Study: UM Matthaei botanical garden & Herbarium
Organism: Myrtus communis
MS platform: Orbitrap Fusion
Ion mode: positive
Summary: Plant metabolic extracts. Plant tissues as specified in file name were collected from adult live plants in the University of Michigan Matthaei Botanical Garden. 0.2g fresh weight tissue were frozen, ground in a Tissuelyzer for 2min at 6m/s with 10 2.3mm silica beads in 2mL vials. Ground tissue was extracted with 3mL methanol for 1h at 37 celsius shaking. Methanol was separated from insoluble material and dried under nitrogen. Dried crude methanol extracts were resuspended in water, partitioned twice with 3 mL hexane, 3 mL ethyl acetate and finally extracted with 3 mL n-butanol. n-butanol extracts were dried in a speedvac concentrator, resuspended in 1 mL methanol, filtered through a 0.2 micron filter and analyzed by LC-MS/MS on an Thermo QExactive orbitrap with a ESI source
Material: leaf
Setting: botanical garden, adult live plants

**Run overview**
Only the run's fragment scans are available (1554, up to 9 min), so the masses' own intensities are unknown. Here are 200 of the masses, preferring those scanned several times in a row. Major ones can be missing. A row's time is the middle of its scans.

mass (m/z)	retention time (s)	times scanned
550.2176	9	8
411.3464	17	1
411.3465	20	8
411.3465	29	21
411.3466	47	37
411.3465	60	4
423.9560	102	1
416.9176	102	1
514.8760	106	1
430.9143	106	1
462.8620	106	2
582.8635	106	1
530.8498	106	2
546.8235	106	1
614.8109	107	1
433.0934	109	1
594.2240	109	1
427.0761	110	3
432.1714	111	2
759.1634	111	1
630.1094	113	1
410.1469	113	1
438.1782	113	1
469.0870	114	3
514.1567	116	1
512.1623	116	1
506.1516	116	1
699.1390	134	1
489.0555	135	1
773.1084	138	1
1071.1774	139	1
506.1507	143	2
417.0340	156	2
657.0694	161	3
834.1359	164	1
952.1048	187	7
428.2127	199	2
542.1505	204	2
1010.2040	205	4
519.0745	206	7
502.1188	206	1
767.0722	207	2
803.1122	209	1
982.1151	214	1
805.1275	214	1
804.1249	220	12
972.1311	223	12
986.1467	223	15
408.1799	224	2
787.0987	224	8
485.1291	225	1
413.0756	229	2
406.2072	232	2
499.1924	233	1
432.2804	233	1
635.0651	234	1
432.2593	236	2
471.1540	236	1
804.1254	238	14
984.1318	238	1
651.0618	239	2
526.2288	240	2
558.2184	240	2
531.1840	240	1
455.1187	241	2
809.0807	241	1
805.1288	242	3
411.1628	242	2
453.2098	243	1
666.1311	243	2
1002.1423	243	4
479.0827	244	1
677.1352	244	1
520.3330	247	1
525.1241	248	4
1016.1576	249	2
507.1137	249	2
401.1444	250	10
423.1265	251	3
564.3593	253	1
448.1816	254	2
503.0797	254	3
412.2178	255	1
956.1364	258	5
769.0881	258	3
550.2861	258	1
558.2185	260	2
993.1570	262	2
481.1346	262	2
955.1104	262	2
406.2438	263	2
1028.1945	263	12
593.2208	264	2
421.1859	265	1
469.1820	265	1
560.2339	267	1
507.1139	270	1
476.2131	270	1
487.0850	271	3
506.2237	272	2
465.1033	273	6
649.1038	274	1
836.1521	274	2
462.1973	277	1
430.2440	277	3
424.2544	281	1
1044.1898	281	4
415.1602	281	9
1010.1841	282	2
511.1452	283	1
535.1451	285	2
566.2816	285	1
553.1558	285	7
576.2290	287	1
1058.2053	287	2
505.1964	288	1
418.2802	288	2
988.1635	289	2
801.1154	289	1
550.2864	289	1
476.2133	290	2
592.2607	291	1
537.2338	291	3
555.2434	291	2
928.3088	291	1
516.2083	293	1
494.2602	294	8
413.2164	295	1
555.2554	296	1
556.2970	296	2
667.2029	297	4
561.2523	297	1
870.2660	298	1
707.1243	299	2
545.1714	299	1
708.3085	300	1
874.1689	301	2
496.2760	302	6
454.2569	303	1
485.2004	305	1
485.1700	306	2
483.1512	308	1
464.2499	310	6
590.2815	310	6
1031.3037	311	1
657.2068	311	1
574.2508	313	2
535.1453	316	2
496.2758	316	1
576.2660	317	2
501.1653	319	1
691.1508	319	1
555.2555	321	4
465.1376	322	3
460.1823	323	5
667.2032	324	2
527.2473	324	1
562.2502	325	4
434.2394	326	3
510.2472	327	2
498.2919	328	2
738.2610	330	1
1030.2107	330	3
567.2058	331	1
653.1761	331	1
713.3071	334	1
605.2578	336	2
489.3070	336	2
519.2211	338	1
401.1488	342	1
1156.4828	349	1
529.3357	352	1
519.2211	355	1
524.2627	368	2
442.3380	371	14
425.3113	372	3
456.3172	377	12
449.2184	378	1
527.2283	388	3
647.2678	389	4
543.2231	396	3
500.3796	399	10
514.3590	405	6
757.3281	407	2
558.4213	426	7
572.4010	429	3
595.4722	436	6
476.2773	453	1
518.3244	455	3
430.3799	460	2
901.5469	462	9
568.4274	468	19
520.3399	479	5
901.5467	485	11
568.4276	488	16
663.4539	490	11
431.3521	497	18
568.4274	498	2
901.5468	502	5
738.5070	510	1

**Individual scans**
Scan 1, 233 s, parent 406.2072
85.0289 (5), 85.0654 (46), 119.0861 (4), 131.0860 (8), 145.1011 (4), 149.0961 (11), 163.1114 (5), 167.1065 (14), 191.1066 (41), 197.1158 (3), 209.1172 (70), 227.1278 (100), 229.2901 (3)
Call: 12:4+3O fatty acyl hexoside, C18H28O9, [M+NH4]+, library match (level 2). SMILES O=C(O)CC1CCC(=O)C1CC=CCCOC1OC(CO)C(O)C(O)C1O No standard was run, so an isomer is possible.
Fragment ions: 227.1278: C12H19O4+; 209.1172: C12H17O3+; 191.1066: C12H15O2+; 167.1065: C10H15O2+; 163.1114: C11H15O+; 149.0961: C10H13O+; 145.1011: C11H13+; 131.0860: C10H11+; 85.0654: C5H9O+; 85.0289: C4H5O2+

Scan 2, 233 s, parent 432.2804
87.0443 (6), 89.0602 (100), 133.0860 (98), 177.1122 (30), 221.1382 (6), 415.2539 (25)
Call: [M+NH4]+ of C18H38O10, probably Nonaethylene glycol, OCCOCCOCCOCCOCCOCCOCCOCCOCCO.
Candidates for C18H38O10 [M+NH4]+, with the chance of each: Nonaethylene glycol, OCCOCCOCCOCCOCCOCCOCCOCCOCCO (0.88); other (0.12)
Fragment ions: 415.2539: C18H39O10+ (loss of NH3); 221.1382: C10H21O5+; 177.1122: C8H17O4+; 133.0860: C6H13O3+; 89.0602: C4H9O2+; 87.0443: C4H7O2+

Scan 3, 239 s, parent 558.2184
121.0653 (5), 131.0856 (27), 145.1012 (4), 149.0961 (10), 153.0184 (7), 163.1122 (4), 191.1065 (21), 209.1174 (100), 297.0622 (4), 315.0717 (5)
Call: Tentatively O=C(O)CC1CCC(=O)C1CC=CCCOC1OC(COC(=O)c2cc(O)c(O)c(O)c2)C(O)C(O)C1O or a related isomer (C25H32O13, [M+NH4]+).
Candidates for C25H32O13 [M+NH4]+, with the chance of each: O=C(O)CC1CCC(=O)C1CC=CCCOC1OC(COC(=O)c2cc(O)c(O)c(O)c2)C(O)C(O)C1O (0.24); CC(C=CCC1C(=O)CCC1CC(=O)O)OC1OC(COC(=O)c2cc(O)c(O)c(O)c2)C(O)C(O)C1O (0.22); other (0.54)
Fragment ions: 315.0717: C13H15O9+; 209.1174: C12H17O3+; 191.1065: C12H15O2+; 163.1122: C11H15O+; 153.0184: C7H5O4+; 149.0961: C10H13O+; 131.0856: C10H11+; 121.0653: C8H9O+

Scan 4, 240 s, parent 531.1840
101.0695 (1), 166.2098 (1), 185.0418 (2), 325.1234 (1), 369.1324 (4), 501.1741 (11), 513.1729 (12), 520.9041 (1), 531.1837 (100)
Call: Tentatively Clemastanin A, COc1cc(C2Oc3c(OC4OC(CO)C(O)C(O)C4O)cc(CCCO)cc3C2CO)ccc1O or a related isomer (C25H32O11, [M+Na]+).
Candidates for C25H32O11 [M+Na]+, with the chance of each: Clemastanin A, COc1cc(C2Oc3c(OC4OC(CO)C(O)C(O)C4O)cc(CCCO)cc3C2CO)ccc1O (0.07); Massonianoside D, COc1cc(C2Oc3c(O)cc(CCCO)cc3C2CO)ccc1OC1OC(CO)C(O)C(O)C1O (0.05); other (0.88)
Fragment ions: 531.1837: C25H32NaO11+ precursor; 513.1729: C25H30NaO10+ (loss of H2O); 501.1741: C24H30NaO10+ (loss of CH2O); 369.1324: C19H22NaO6+; 325.1234: C23H17O2+; 185.0418: C6H10NaO5+

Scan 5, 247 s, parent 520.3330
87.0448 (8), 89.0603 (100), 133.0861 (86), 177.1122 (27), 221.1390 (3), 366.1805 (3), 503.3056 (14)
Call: [M+NH4]+, C22H46O12, OCCOCCOCCOCCOCCOCCOCCOCCOCCOCCOCCO, undecaethylene glycol [level 2].
Fragment ions: 503.3056: C22H47O12+ (loss of NH3); 221.1390: C10H21O5+; 177.1122: C8H17O4+; 133.0861: C6H13O3+; 89.0603: C4H9O2+; 87.0448: C4H7O2+

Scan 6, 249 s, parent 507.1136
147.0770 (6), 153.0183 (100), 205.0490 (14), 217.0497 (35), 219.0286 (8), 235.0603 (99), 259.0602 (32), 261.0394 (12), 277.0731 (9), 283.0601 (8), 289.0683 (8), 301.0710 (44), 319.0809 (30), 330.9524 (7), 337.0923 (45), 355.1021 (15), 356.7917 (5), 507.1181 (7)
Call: Tentatively Cc1cc(=O)c2c(O)cc(O)c(C3OC(CO)C(O)C(O)C3OC(=O)c3cc(O)c(O)c(O)c3)c2o1 or a related isomer (C23H22O13, [M+H]+). Likely class: Organooxygen compounds.
Candidates for C23H22O13 [M+H]+, with the chance of each: Cc1cc(=O)c2c(O)cc(O)c(C3OC(CO)C(O)C(O)C3OC(=O)c3cc(O)c(O)c(O)c3)c2o1 (0.16); Cc1cc(=O)c2c(O)cc(O)c(C3OC(COC(=O)c4cc(O)c(O)c(O)c4)C(O)C(O)C3O)c2o1 (0.07); Cc1cc(=O)c2c(O)c(C3OC(CO)C(O)C(O)C3OC(=O)c3cc(O)c(O)c(O)c3)c(O)cc2o1 (0.05); other (0.72)
Fragment ions: 507.1181: C23H23O13+ precursor; 355.1021: C16H19O9+; 337.0923: C16H17O8+; 319.0809: C16H15O7+; 301.0710: C16H13O6+; 283.0601: C16H11O5+; 261.0394: C13H9O6+; 259.0602: C14H11O5+; 235.0603: C12H11O5+; 219.0286: C11H7O5+; 217.0497: C12H9O4+; 205.0490: C11H9O4+; 153.0183: C7H5O4+

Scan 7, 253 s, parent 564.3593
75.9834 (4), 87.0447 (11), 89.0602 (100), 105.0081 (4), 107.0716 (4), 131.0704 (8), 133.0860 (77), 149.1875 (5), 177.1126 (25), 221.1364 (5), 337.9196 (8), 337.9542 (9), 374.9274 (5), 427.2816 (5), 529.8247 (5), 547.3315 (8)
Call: C24H50O13, [M+NH4]+: dodecaethylene glycol or an isomer (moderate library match). OCCOCCOCCOCCOCCOCCOCCOCCOCCOCCOCCOCCO.
Fragment ions: 547.3315: C24H51O13+ (loss of NH3); 177.1126: C8H17O4+; 133.0860: C6H13O3+; 131.0704: C6H11O3+; 89.0602: C4H9O2+; 87.0447: C4H7O2+

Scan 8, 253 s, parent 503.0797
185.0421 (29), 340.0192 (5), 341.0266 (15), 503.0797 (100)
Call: Tentatively Myricetin-3-O-galactoside, O=c1c(OC2OC(CO)C(O)C(O)C2O)c(-c2cc(O)c(O)c(O)c2)oc2cc(O)cc(O)c12 or a related isomer (C21H20O13, [M+Na]+). Likely class: Flavonoids.
Fragment ions: 503.0797: C21H20NaO13+ precursor; 341.0266: C15H10NaO8+; 340.0192: C15H9NaO8+•; 185.0421: C6H10NaO5+

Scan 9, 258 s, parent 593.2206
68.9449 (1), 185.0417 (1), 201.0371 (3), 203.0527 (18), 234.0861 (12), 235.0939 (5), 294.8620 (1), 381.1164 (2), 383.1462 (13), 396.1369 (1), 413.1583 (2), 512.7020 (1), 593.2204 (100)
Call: Tentatively Rourinoside, COc1cc(C(OC2OC(CO)C(O)C(O)C2O)C(CO)Oc2c(OC)cc(CCCO)cc2OC)ccc1O or a related isomer (C27H38O13, [M+Na]+). Likely class: Lignan glycosides.
Candidates for C27H38O13 [M+Na]+, with the chance of each: Rourinoside, COc1cc(C(OC2OC(CO)C(O)C(O)C2O)C(CO)Oc2c(OC)cc(CCCO)cc2OC)ccc1O (0.42); other (0.58)
Fragment ions: 593.2204: C27H38NaO13+ precursor; 413.1583: C21H26NaO7+; 383.1462: C20H24NaO6+; 381.1164: C16H22NaO9+; 235.0939: C11H16NaO4+; 234.0861: C11H15NaO4+•; 203.0527: C6H12NaO6+; 201.0371: C6H10NaO6+; 185.0417: C6H10NaO5+

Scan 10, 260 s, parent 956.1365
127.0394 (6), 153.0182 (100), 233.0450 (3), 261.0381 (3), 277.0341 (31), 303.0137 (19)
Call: Tentatively Tellimagrandin II, O=C(OC1OC2COC(=O)c3cc(O)c(O)c(O)c3-c3c(cc(O)c(O)c3O)C(=O)OC2C(OC(=O)c2cc(O)c(O)c(O)c2)C1OC(=O)c1cc(O)c(O)c(O)c1)c1cc(O)c(O)c(O)c1 or a related isomer (C41H30O26, [M+NH4]+).
Candidates for C41H30O26 [M+NH4]+, with the chance of each: Tellimagrandin II, O=C(OC1OC2COC(=O)c3cc(O)c(O)c(O)c3-c3c(cc(O)c(O)c3O)C(=O)OC2C(OC(=O)c2cc(O)c(O)c(O)c2)C1OC(=O)c1cc(O)c(O)c(O)c1)c1cc(O)c(O)c(O)c1 (0.33); Nupharin A, O=C(OCC1OC(OC(=O)c2cc(O)c(O)c(O)c2)C(OC(=O)c2cc(O)c(O)c(O)c2)C2OC(=O)c3cc(O)c(O)c(O)c3-c3c(cc(O)c(O)c3O)C(=O)OC12)c1cc(O)c(O)c(O)c1 (0.17); Punicafolin, O=C(OC1OC2COC(=O)c3cc(O)c(O)c(O)c3-c3c(cc(O)c(O)c3O)C(=O)OC(C2OC(=O)c2cc(O)c(O)c(O)c2)C1OC(=O)c1cc(O)c(O)c(O)c1)c1cc(O)c(O)c(O)c1 (0.05); O=C1C(O)=CC2C(=O)OC3C(OC(=O)c4cc(O)c(O)c(O)c4)OC(COC(=O)c4cc(O)c(O)c(O)c4)C(OC(=O)c4cc(O)c(O)c(O)c4C2=C1O)C3OC(=O)c1cc(O)c(O)c(O)c1 (0.04); other (0.41)
Fragment ions: 277.0341: C13H9O7+; 153.0182: C7H5O4+; 127.0394: C6H7O3+

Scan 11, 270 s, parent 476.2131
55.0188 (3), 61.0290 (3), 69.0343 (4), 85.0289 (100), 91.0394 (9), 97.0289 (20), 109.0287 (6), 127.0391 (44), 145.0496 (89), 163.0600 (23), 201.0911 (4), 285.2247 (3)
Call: [M+NH4]+, C21H30O11, C=CCc1ccc(OC2OC(COC3OC(CO)C(O)C(O)C3O)C(O)C(O)C2O)cc1, 2-(hydroxymethyl)-6-[[3,4,5-trihydroxy-6-(4-prop-2-enylphenoxy)oxan-2-yl]methoxy]oxane-3,4,5-triol [level 2] A positional isomer or stereoisomer could give the same spectrum.
Fragment ions: 201.0911: C13H13O2+; 163.0600: C6H11O5+; 145.0496: C6H9O4+; 127.0391: C6H7O3+; 109.0287: C6H5O2+; 97.0289: C5H5O2+; 91.0394: C3H7O3+; 85.0289: C4H5O2+; 69.0343: C4H5O+; 61.0290: C2H5O2+

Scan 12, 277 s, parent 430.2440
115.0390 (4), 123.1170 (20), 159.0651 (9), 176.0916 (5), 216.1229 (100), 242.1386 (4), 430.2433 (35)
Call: [M+H]+ of C21H35NO8, probably COC(=O)CCC(=O)OCCN1C(C)(C)CC(OC(=O)CCC(=O)OC)CC1(C)C.
Candidates for C21H35NO8 [M+H]+, with the chance of each: COC(=O)CCC(=O)OCCN1C(C)(C)CC(OC(=O)CCC(=O)OC)CC1(C)C (0.77); other (0.23)
Fragment ions: 430.2433: C21H36NO8+ precursor; 242.1386: C12H20NO4+; 216.1229: C10H18NO4+; 176.0916: C7H14NO4+; 159.0651: C7H11O4+; 123.1170: C9H15+; 115.0390: C5H7O3+

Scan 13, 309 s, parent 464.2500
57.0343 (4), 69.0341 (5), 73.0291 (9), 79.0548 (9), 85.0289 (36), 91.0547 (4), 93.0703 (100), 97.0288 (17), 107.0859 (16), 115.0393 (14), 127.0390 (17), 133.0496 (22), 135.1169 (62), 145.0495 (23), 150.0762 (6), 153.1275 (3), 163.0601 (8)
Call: CC1(C)C2CC=C(COC3OC(COC4OCC(O)(CO)C4O)C(O)C(O)C3O)C1C2 or a close isomer (C21H34O10, [M+NH4]+).
Candidates for C21H34O10 [M+NH4]+, with the chance of each: CC1(C)C2CC=C(COC3OC(COC4OC(CO)C(O)C4O)C(O)C(O)C3O)C1C2 (0.09); CC1(C)C2CC=C(COC3OC(COC4OCC(O)(CO)C4O)C(O)C(O)C3O)C1C2 (0.09); CC1(C)C2C=C(COC3OC(COC4OCC(O)(CO)C4O)C(O)C(O)C3O)CC1C2 (0.08); CC1(C)C2CC=C(COC3OC(COC4OCC(O)C(O)C4O)C(O)C(O)C3O)C1C2 (0.05); other (0.69)
Fragment ions: 163.0601: C6H11O5+; 150.0762: C5H12NO4+; 145.0495: C6H9O4+; 135.1169: C10H15+; 133.0496: C5H9O4+; 127.0390: C6H7O3+; 115.0393: C5H7O3+; 107.0859: C8H11+; 97.0288: C5H5O2+; 93.0703: C7H9+; 85.0289: C4H5O2+; 79.0548: C6H7+; 73.0291: C3H5O2+; 69.0341: C4H5O+; 57.0343: C3H5O+

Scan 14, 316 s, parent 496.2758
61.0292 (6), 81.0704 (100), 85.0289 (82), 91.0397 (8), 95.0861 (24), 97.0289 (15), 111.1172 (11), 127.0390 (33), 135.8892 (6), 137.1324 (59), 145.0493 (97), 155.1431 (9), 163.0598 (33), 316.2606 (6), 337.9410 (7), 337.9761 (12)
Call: Tentatively Jasminoside N, CC(C)=CCCC(C)=CCOC1OC(COC2OC(CO)C(O)C(O)C2O)C(O)C(O)C1O or a related isomer (C22H38O11, [M+NH4]+). Likely class: Prenol lipids.
Candidates for C22H38O11 [M+NH4]+, with the chance of each: Jasminoside N, CC(C)=CCCC(C)=CCOC1OC(COC2OC(CO)C(O)C(O)C2O)C(O)C(O)C1O (0.12); C=CC(C)(CCC=C(C)C)OC1OC(CO)C(OC2OC(CO)C(O)C(O)C2O)C(O)C1O (0.09); CC(C)=CCCC(C)=CCOC1OC(CO)C(OC2OC(CO)C(O)C(O)C2O)C(O)C1O (0.06); C=CC(C)(CCC=C(C)C)OC1OC(COC2OC(CO)C(O)C(O)C2O)C(O)C(O)C1O (in silico) (0.03); other (0.70)
Fragment ions: 163.0598: C6H11O5+; 155.1431: C10H19O+; 145.0493: C6H9O4+; 137.1324: C10H17+; 127.0390: C6H7O3+; 111.1172: C8H15+; 97.0289: C5H5O2+; 95.0861: C7H11+; 91.0397: C3H7O3+; 85.0289: C4H5O2+; 81.0704: C6H9+; 61.0292: C2H5O2+

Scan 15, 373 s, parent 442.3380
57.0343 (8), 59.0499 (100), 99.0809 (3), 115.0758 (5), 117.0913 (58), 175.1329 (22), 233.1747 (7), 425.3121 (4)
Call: [M+NH4]+ of C21H44O8, probably PPG (7), CC(O)COC(C)COC(C)COC(C)COC(C)COC(C)COC(C)CO. Likely class: Organooxygen compounds.
Candidates for C21H44O8 [M+NH4]+, with the chance of each: PPG (7), CC(O)COC(C)COC(C)COC(C)COC(C)COC(C)COC(C)CO (0.86); CC(O)COCC(C)OCC(C)OCC(C)OCC(C)OCC(C)OCC(C)O (0.03); other (0.11)
Fragment ions: 425.3121: C21H45O8+ (loss of NH3); 233.1747: C12H25O4+; 175.1329: C9H19O3+; 117.0913: C6H13O2+; 115.0758: C6H11O2+; 59.0499: C3H7O+; 57.0343: C3H5O+

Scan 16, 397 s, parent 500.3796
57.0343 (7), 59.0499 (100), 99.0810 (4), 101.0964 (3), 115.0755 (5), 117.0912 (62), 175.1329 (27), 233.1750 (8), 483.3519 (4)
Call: [M+NH4]+ of C24H50O9, probably PPG (8), CC(O)COC(C)COC(C)COC(C)COC(C)COC(C)COC(C)COC(C)CO. Likely class: Organooxygen compounds.
Candidates for C24H50O9 [M+NH4]+, with the chance of each: PPG (8), CC(O)COC(C)COC(C)COC(C)COC(C)COC(C)COC(C)COC(C)CO (0.72); CC(O)COC(C)COC(C)COC(C)COCC(C)OCC(C)OCC(C)OCC(C)O (0.06); other (0.22)
Fragment ions: 233.1750: C12H25O4+; 175.1329: C9H19O3+; 117.0912: C6H13O2+; 115.0755: C6H11O2+; 59.0499: C3H7O+; 57.0343: C3H5O+

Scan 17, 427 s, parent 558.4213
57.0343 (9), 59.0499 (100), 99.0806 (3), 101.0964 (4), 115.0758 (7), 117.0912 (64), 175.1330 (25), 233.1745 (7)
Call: C27H56O10, seen as [M+NH4]+; assigned to PPG (9), CC(O)COC(C)COC(C)COC(C)COC(C)COC(C)COC(C)COC(C)COC(C)CO.
Candidates for C27H56O10 [M+NH4]+, with the chance of each: PPG (9), CC(O)COC(C)COC(C)COC(C)COC(C)COC(C)COC(C)COC(C)COC(C)CO (0.97); other (0.03)
Fragment ions: 233.1745: C12H25O4+; 175.1330: C9H19O3+; 117.0912: C6H13O2+; 115.0758: C6H11O2+; 101.0964: C6H13O+; 59.0499: C3H7O+; 57.0343: C3H5O+

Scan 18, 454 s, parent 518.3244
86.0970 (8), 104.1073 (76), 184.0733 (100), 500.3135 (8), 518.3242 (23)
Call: Lipid: LPC 18:3 (C26H48NO7P, [M+H]+).
Fragment ions: 518.3242: C26H49NO7P+ precursor; 500.3135: C26H47NO6P+ (loss of H2O); 184.0733: C5H15NO4P+; 104.1073: C5H14NO+; 86.0970: C5H12N+

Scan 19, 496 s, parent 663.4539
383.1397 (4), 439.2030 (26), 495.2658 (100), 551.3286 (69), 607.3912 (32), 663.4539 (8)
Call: [M+H]+, C42H63O4P, CC(C)(C)c1ccc(OP(=O)(Oc2ccc(C(C)(C)C)cc2C(C)(C)C)Oc2ccc(C(C)(C)C)cc2C(C)(C)C)c(C(C)(C)C)c1, Tris(2,4-di-tert-butylphenyl)phosphate [level 2].
Fragment ions: 663.4539: C42H64O4P+ precursor; 607.3912: C38H56O4P+ (loss of C4H8); 551.3286: C34H48O4P+; 495.2658: C30H40O4P+; 439.2030: C26H32O4P+

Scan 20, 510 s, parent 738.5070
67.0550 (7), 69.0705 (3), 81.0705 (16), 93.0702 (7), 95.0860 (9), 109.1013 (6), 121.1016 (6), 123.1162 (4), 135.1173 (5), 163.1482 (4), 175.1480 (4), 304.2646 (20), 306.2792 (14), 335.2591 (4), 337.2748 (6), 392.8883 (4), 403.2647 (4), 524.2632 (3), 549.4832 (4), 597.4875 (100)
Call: Fragments are those of a phosphatidylethanolamine. Mass fits PE 36:5, C41H72NO8P, as [M+H]+. Only the total of carbons and double bonds is known.
Fragment ions: 337.2748: C21H37O3+; 335.2591: C21H35O3+; 306.2792: C20H36NO+; 304.2646: C20H34NO+; 175.1480: C13H19+; 135.1173: C10H15+; 121.1016: C9H13+; 109.1013: C8H13+; 95.0860: C7H11+; 93.0702: C7H9+; 81.0705: C6H9+; 67.0550: C5H7+

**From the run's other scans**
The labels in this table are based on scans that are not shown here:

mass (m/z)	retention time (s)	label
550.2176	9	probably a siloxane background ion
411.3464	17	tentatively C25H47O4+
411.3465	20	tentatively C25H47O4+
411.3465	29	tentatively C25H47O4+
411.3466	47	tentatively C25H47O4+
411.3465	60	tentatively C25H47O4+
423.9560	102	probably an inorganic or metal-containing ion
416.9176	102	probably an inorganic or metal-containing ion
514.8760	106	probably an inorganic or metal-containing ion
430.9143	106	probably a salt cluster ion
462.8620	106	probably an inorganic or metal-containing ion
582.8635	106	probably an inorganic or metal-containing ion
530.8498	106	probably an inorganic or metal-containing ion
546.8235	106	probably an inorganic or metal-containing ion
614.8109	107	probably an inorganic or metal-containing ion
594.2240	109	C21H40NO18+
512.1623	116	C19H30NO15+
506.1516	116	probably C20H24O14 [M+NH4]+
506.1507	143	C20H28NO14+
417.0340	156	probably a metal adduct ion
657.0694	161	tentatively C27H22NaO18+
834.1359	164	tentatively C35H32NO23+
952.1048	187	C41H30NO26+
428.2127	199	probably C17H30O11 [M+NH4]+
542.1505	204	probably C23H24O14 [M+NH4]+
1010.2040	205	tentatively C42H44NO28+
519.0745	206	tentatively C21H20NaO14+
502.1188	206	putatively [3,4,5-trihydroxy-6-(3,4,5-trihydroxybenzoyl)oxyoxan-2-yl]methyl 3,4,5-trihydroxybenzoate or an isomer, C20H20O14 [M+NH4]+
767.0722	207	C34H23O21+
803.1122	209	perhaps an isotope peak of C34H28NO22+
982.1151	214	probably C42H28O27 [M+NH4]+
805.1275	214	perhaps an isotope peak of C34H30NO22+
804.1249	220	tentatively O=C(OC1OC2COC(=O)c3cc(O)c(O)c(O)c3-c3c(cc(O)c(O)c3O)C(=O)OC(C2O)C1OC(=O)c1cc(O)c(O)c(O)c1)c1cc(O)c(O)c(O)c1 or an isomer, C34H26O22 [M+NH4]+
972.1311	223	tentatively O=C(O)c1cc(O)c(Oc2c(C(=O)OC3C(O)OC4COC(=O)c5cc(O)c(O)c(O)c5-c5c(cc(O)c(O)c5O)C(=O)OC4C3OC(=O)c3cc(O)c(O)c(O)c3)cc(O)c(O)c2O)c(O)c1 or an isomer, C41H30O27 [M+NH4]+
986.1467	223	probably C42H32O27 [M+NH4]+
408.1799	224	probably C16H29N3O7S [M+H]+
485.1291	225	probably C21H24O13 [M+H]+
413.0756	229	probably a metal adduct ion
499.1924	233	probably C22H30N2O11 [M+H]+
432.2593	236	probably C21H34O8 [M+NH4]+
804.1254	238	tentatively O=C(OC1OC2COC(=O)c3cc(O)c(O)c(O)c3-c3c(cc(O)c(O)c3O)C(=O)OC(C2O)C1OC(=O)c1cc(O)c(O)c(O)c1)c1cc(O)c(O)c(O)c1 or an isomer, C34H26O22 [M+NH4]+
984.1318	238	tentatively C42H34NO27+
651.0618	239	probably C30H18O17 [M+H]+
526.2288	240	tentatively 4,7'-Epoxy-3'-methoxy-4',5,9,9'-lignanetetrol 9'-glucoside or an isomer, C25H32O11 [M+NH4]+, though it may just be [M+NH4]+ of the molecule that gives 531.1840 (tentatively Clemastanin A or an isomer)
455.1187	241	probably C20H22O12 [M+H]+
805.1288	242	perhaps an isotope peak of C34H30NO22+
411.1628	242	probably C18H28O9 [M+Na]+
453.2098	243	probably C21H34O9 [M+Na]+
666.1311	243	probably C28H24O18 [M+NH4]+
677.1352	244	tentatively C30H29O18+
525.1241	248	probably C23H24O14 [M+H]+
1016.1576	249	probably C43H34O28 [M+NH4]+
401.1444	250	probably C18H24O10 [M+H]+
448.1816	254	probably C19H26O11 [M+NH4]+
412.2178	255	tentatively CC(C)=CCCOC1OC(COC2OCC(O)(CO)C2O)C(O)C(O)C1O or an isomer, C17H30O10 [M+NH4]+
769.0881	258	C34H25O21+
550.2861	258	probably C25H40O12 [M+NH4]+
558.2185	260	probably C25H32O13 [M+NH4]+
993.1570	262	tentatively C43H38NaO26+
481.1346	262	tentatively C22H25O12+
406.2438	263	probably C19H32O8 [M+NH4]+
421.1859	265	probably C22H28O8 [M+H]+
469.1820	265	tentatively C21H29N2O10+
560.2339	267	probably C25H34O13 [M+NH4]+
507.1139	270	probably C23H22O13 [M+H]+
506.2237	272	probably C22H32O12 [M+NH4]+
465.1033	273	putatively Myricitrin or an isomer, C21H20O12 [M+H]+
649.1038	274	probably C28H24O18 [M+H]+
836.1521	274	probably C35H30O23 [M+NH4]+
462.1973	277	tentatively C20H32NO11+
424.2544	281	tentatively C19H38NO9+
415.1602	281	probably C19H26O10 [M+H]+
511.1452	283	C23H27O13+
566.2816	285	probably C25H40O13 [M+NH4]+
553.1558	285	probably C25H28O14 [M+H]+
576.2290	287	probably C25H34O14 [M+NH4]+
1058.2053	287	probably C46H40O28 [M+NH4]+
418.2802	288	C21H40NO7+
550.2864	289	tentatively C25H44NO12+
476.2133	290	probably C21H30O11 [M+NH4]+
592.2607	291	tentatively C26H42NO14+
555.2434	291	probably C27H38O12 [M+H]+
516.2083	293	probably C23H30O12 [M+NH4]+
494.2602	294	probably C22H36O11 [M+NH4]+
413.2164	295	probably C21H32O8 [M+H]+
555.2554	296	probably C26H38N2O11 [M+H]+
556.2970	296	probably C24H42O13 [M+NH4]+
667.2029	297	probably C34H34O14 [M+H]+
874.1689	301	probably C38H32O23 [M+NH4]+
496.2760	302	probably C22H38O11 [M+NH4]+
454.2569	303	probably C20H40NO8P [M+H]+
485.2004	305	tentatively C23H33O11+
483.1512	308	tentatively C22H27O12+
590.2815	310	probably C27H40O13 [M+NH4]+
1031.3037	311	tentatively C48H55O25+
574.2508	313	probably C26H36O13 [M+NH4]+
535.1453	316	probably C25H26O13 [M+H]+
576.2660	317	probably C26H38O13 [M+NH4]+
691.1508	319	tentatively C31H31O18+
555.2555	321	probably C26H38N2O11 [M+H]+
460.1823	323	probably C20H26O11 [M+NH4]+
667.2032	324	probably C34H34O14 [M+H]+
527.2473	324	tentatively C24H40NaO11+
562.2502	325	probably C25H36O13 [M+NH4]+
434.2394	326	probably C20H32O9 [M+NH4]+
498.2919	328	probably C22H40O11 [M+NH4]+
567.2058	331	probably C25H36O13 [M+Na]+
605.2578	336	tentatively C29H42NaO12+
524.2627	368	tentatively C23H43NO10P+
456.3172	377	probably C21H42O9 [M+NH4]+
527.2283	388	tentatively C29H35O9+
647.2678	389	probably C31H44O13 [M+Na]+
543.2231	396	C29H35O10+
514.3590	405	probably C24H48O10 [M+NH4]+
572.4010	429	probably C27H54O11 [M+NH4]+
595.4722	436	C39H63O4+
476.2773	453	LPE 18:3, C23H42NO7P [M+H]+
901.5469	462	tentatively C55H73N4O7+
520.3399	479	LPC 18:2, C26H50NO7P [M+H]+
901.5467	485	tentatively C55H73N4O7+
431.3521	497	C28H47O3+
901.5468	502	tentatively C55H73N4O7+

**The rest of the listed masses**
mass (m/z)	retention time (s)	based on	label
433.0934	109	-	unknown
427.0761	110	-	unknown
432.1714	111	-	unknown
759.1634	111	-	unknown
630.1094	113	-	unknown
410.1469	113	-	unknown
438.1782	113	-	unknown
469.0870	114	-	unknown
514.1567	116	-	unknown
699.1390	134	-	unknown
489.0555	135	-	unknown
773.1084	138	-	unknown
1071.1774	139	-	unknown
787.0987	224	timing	probably [M+H]+ of the molecule that gives 804.1249 (C34H26O22)
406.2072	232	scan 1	putatively 12:4+3O fatty acyl hexoside or an isomer, C18H28O9 [M+NH4]+
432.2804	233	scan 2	likely Nonaethylene glycol, C18H38O10 [M+NH4]+, usually a lab contaminant
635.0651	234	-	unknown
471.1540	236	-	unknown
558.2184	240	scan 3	tentatively O=C(O)CC1CCC(=O)C1CC=CCCOC1OC(COC(=O)c2cc(O)c(O)c(O)c2)C(O)C(O)C1O or an isomer, C25H32O13 [M+NH4]+
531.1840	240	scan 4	tentatively Clemastanin A or an isomer, C25H32O11 [M+Na]+
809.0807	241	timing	probably [M+Na]+ of the molecule that gives 804.1254 (C34H26O22)
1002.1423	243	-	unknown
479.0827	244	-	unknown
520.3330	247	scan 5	putatively undecaethylene glycol, C22H46O12 [M+NH4]+, usually a lab contaminant
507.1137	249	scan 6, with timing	tentatively Cc1cc(=O)c2c(O)cc(O)c(C3OC(CO)C(O)C(O)C3OC(=O)c3cc(O)c(O)c(O)c3)c2o1 or an isomer, C23H22O13 [M+H]+, though it may just be [M+H-H2O]+ of the molecule that gives 525.1241 (C23H24O14)
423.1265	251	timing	probably [M+Na]+ of the molecule that gives 401.1444 (C18H24O10)
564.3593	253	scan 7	tentatively dodecaethylene glycol or an isomer, C24H50O13 [M+NH4]+, usually a lab contaminant
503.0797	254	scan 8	tentatively Myricetin-3-O-galactoside or an isomer, C21H20O13 [M+Na]+
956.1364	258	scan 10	tentatively Tellimagrandin II or an isomer, C41H30O26 [M+NH4]+
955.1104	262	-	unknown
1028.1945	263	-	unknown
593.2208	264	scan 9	tentatively Rourinoside or an isomer, C27H38O13 [M+Na]+
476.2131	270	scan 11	putatively 2-(hydroxymethyl)-6-[[3,4,5-trihydroxy-6-(4-prop-2-enylphenoxy)oxan-2-yl]methoxy]oxane-3,4,5-triol or an isomer, C21H30O11 [M+NH4]+
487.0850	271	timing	probably [M+Na]+ of the molecule that gives 465.1033 (putatively Myricitrin or an isomer)
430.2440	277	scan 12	likely COC(=O)CCC(=O)OCCN1C(C)(C)CC(OC(=O)CCC(=O)OC)CC1(C)C, C21H35NO8 [M+H]+, usually a lab contaminant
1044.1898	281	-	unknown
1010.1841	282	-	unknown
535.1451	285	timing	probably [M+H-H2O]+ of the molecule that gives 553.1558 (C25H28O14)
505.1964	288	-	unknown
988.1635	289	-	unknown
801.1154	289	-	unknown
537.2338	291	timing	probably [M+H-H2O]+ of the molecule that gives 555.2434 (C27H38O12)
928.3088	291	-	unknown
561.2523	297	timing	probably [M+Na]+ of the molecule that gives 556.2970 (C24H42O13)
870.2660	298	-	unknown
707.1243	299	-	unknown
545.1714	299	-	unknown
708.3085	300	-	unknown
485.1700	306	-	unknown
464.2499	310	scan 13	CC1(C)C2CC=C(COC3OC(COC4OCC(O)(CO)C4O)C(O)C(O)C3O)C1C2 or an isomer, C21H34O10 [M+NH4]+
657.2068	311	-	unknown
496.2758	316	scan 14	tentatively Jasminoside N or an isomer, C22H38O11 [M+NH4]+
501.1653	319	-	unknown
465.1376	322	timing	probably [M+Na]+ of the molecule that gives 460.1823 (C20H26O11)
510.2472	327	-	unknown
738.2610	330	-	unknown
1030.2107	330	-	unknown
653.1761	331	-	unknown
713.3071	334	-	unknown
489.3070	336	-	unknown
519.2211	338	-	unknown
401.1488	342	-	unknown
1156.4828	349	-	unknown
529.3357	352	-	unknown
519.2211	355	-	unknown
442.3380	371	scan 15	likely PPG (7), C21H44O8 [M+NH4]+, usually a lab contaminant
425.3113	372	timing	probably [M+H]+ of the molecule that gives 442.3380 (likely PPG (7)), usually a lab contaminant
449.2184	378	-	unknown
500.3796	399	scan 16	likely PPG (8), C24H50O9 [M+NH4]+, usually a lab contaminant
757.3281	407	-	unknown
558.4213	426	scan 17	PPG (9), C27H56O10 [M+NH4]+, usually a lab contaminant
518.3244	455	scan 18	LPC 18:3, C26H48NO7P [M+H]+
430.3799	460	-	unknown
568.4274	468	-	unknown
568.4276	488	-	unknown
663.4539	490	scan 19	putatively Tris(2,4-di-tert-butylphenyl)phosphate, C42H63O4P [M+H]+, usually a lab contaminant
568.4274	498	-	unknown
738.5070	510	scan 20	PE 36:5, C41H72NO8P [M+H]+

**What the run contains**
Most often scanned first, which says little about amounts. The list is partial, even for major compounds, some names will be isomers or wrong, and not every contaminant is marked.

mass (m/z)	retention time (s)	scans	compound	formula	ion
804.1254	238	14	tentatively O=C(OC1OC2COC(=O)c3cc(O)c(O)c(O)c3-c3c(cc(O)c(O)c3O)C(=O)OC(C2O)C1OC(=O)c1cc(O)c(O)c(O)c1)c1cc(O)c(O)c(O)c1 or an isomer	C34H26O22	[M+NH4]+
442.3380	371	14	likely PPG (7), usually a lab contaminant	C21H44O8	[M+NH4]+
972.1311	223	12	tentatively O=C(O)c1cc(O)c(Oc2c(C(=O)OC3C(O)OC4COC(=O)c5cc(O)c(O)c(O)c5-c5c(cc(O)c(O)c5O)C(=O)OC4C3OC(=O)c3cc(O)c(O)c(O)c3)cc(O)c(O)c2O)c(O)c1 or an isomer	C41H30O27	[M+NH4]+
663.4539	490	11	putatively Tris(2,4-di-tert-butylphenyl)phosphate, usually a lab contaminant	C42H63O4P	[M+H]+
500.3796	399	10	likely PPG (8), usually a lab contaminant	C24H50O9	[M+NH4]+
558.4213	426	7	PPG (9), usually a lab contaminant	C27H56O10	[M+NH4]+
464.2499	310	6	CC1(C)C2CC=C(COC3OC(COC4OCC(O)(CO)C4O)C(O)C(O)C3O)C1C2 or an isomer	C21H34O10	[M+NH4]+
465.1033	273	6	putatively Myricitrin or an isomer	C21H20O12	[M+H]+
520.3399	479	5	LPC 18:2	C26H50NO7P	[M+H]+
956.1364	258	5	tentatively Tellimagrandin II or an isomer	C41H30O26	[M+NH4]+
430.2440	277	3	likely COC(=O)CCC(=O)OCCN1C(C)(C)CC(OC(=O)CCC(=O)OC)CC1(C)C, usually a lab contaminant	C21H35NO8	[M+H]+
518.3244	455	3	LPC 18:3	C26H48NO7P	[M+H]+
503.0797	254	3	tentatively Myricetin-3-O-galactoside or an isomer	C21H20O13	[M+Na]+
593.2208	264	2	tentatively Rourinoside or an isomer	C27H38O13	[M+Na]+
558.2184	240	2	tentatively O=C(O)CC1CCC(=O)C1CC=CCCOC1OC(COC(=O)c2cc(O)c(O)c(O)c2)C(O)C(O)C1O or an isomer	C25H32O13	[M+NH4]+
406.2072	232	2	putatively 12:4+3O fatty acyl hexoside or an isomer	C18H28O9	[M+NH4]+
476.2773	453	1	LPE 18:3	C23H42NO7P	[M+H]+
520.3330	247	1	putatively undecaethylene glycol, usually a lab contaminant	C22H46O12	[M+NH4]+
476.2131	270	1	putatively 2-(hydroxymethyl)-6-[[3,4,5-trihydroxy-6-(4-prop-2-enylphenoxy)oxan-2-yl]methoxy]oxane-3,4,5-triol or an isomer	C21H30O11	[M+NH4]+
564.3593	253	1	tentatively dodecaethylene glycol or an isomer, usually a lab contaminant	C24H50O13	[M+NH4]+
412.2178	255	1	tentatively CC(C)=CCCOC1OC(COC2OCC(O)(CO)C2O)C(O)C(O)C1O or an isomer	C17H30O10	[M+NH4]+
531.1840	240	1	tentatively Clemastanin A or an isomer	C25H32O11	[M+Na]+
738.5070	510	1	PE 36:5	C41H72NO8P	[M+H]+
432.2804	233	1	likely Nonaethylene glycol, usually a lab contaminant	C18H38O10	[M+NH4]+
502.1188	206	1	putatively [3,4,5-trihydroxy-6-(3,4,5-trihydroxybenzoyl)oxyoxan-2-yl]methyl 3,4,5-trihydroxybenzoate or an isomer	C20H20O14	[M+NH4]+
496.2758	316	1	tentatively Jasminoside N or an isomer	C22H38O11	[M+NH4]+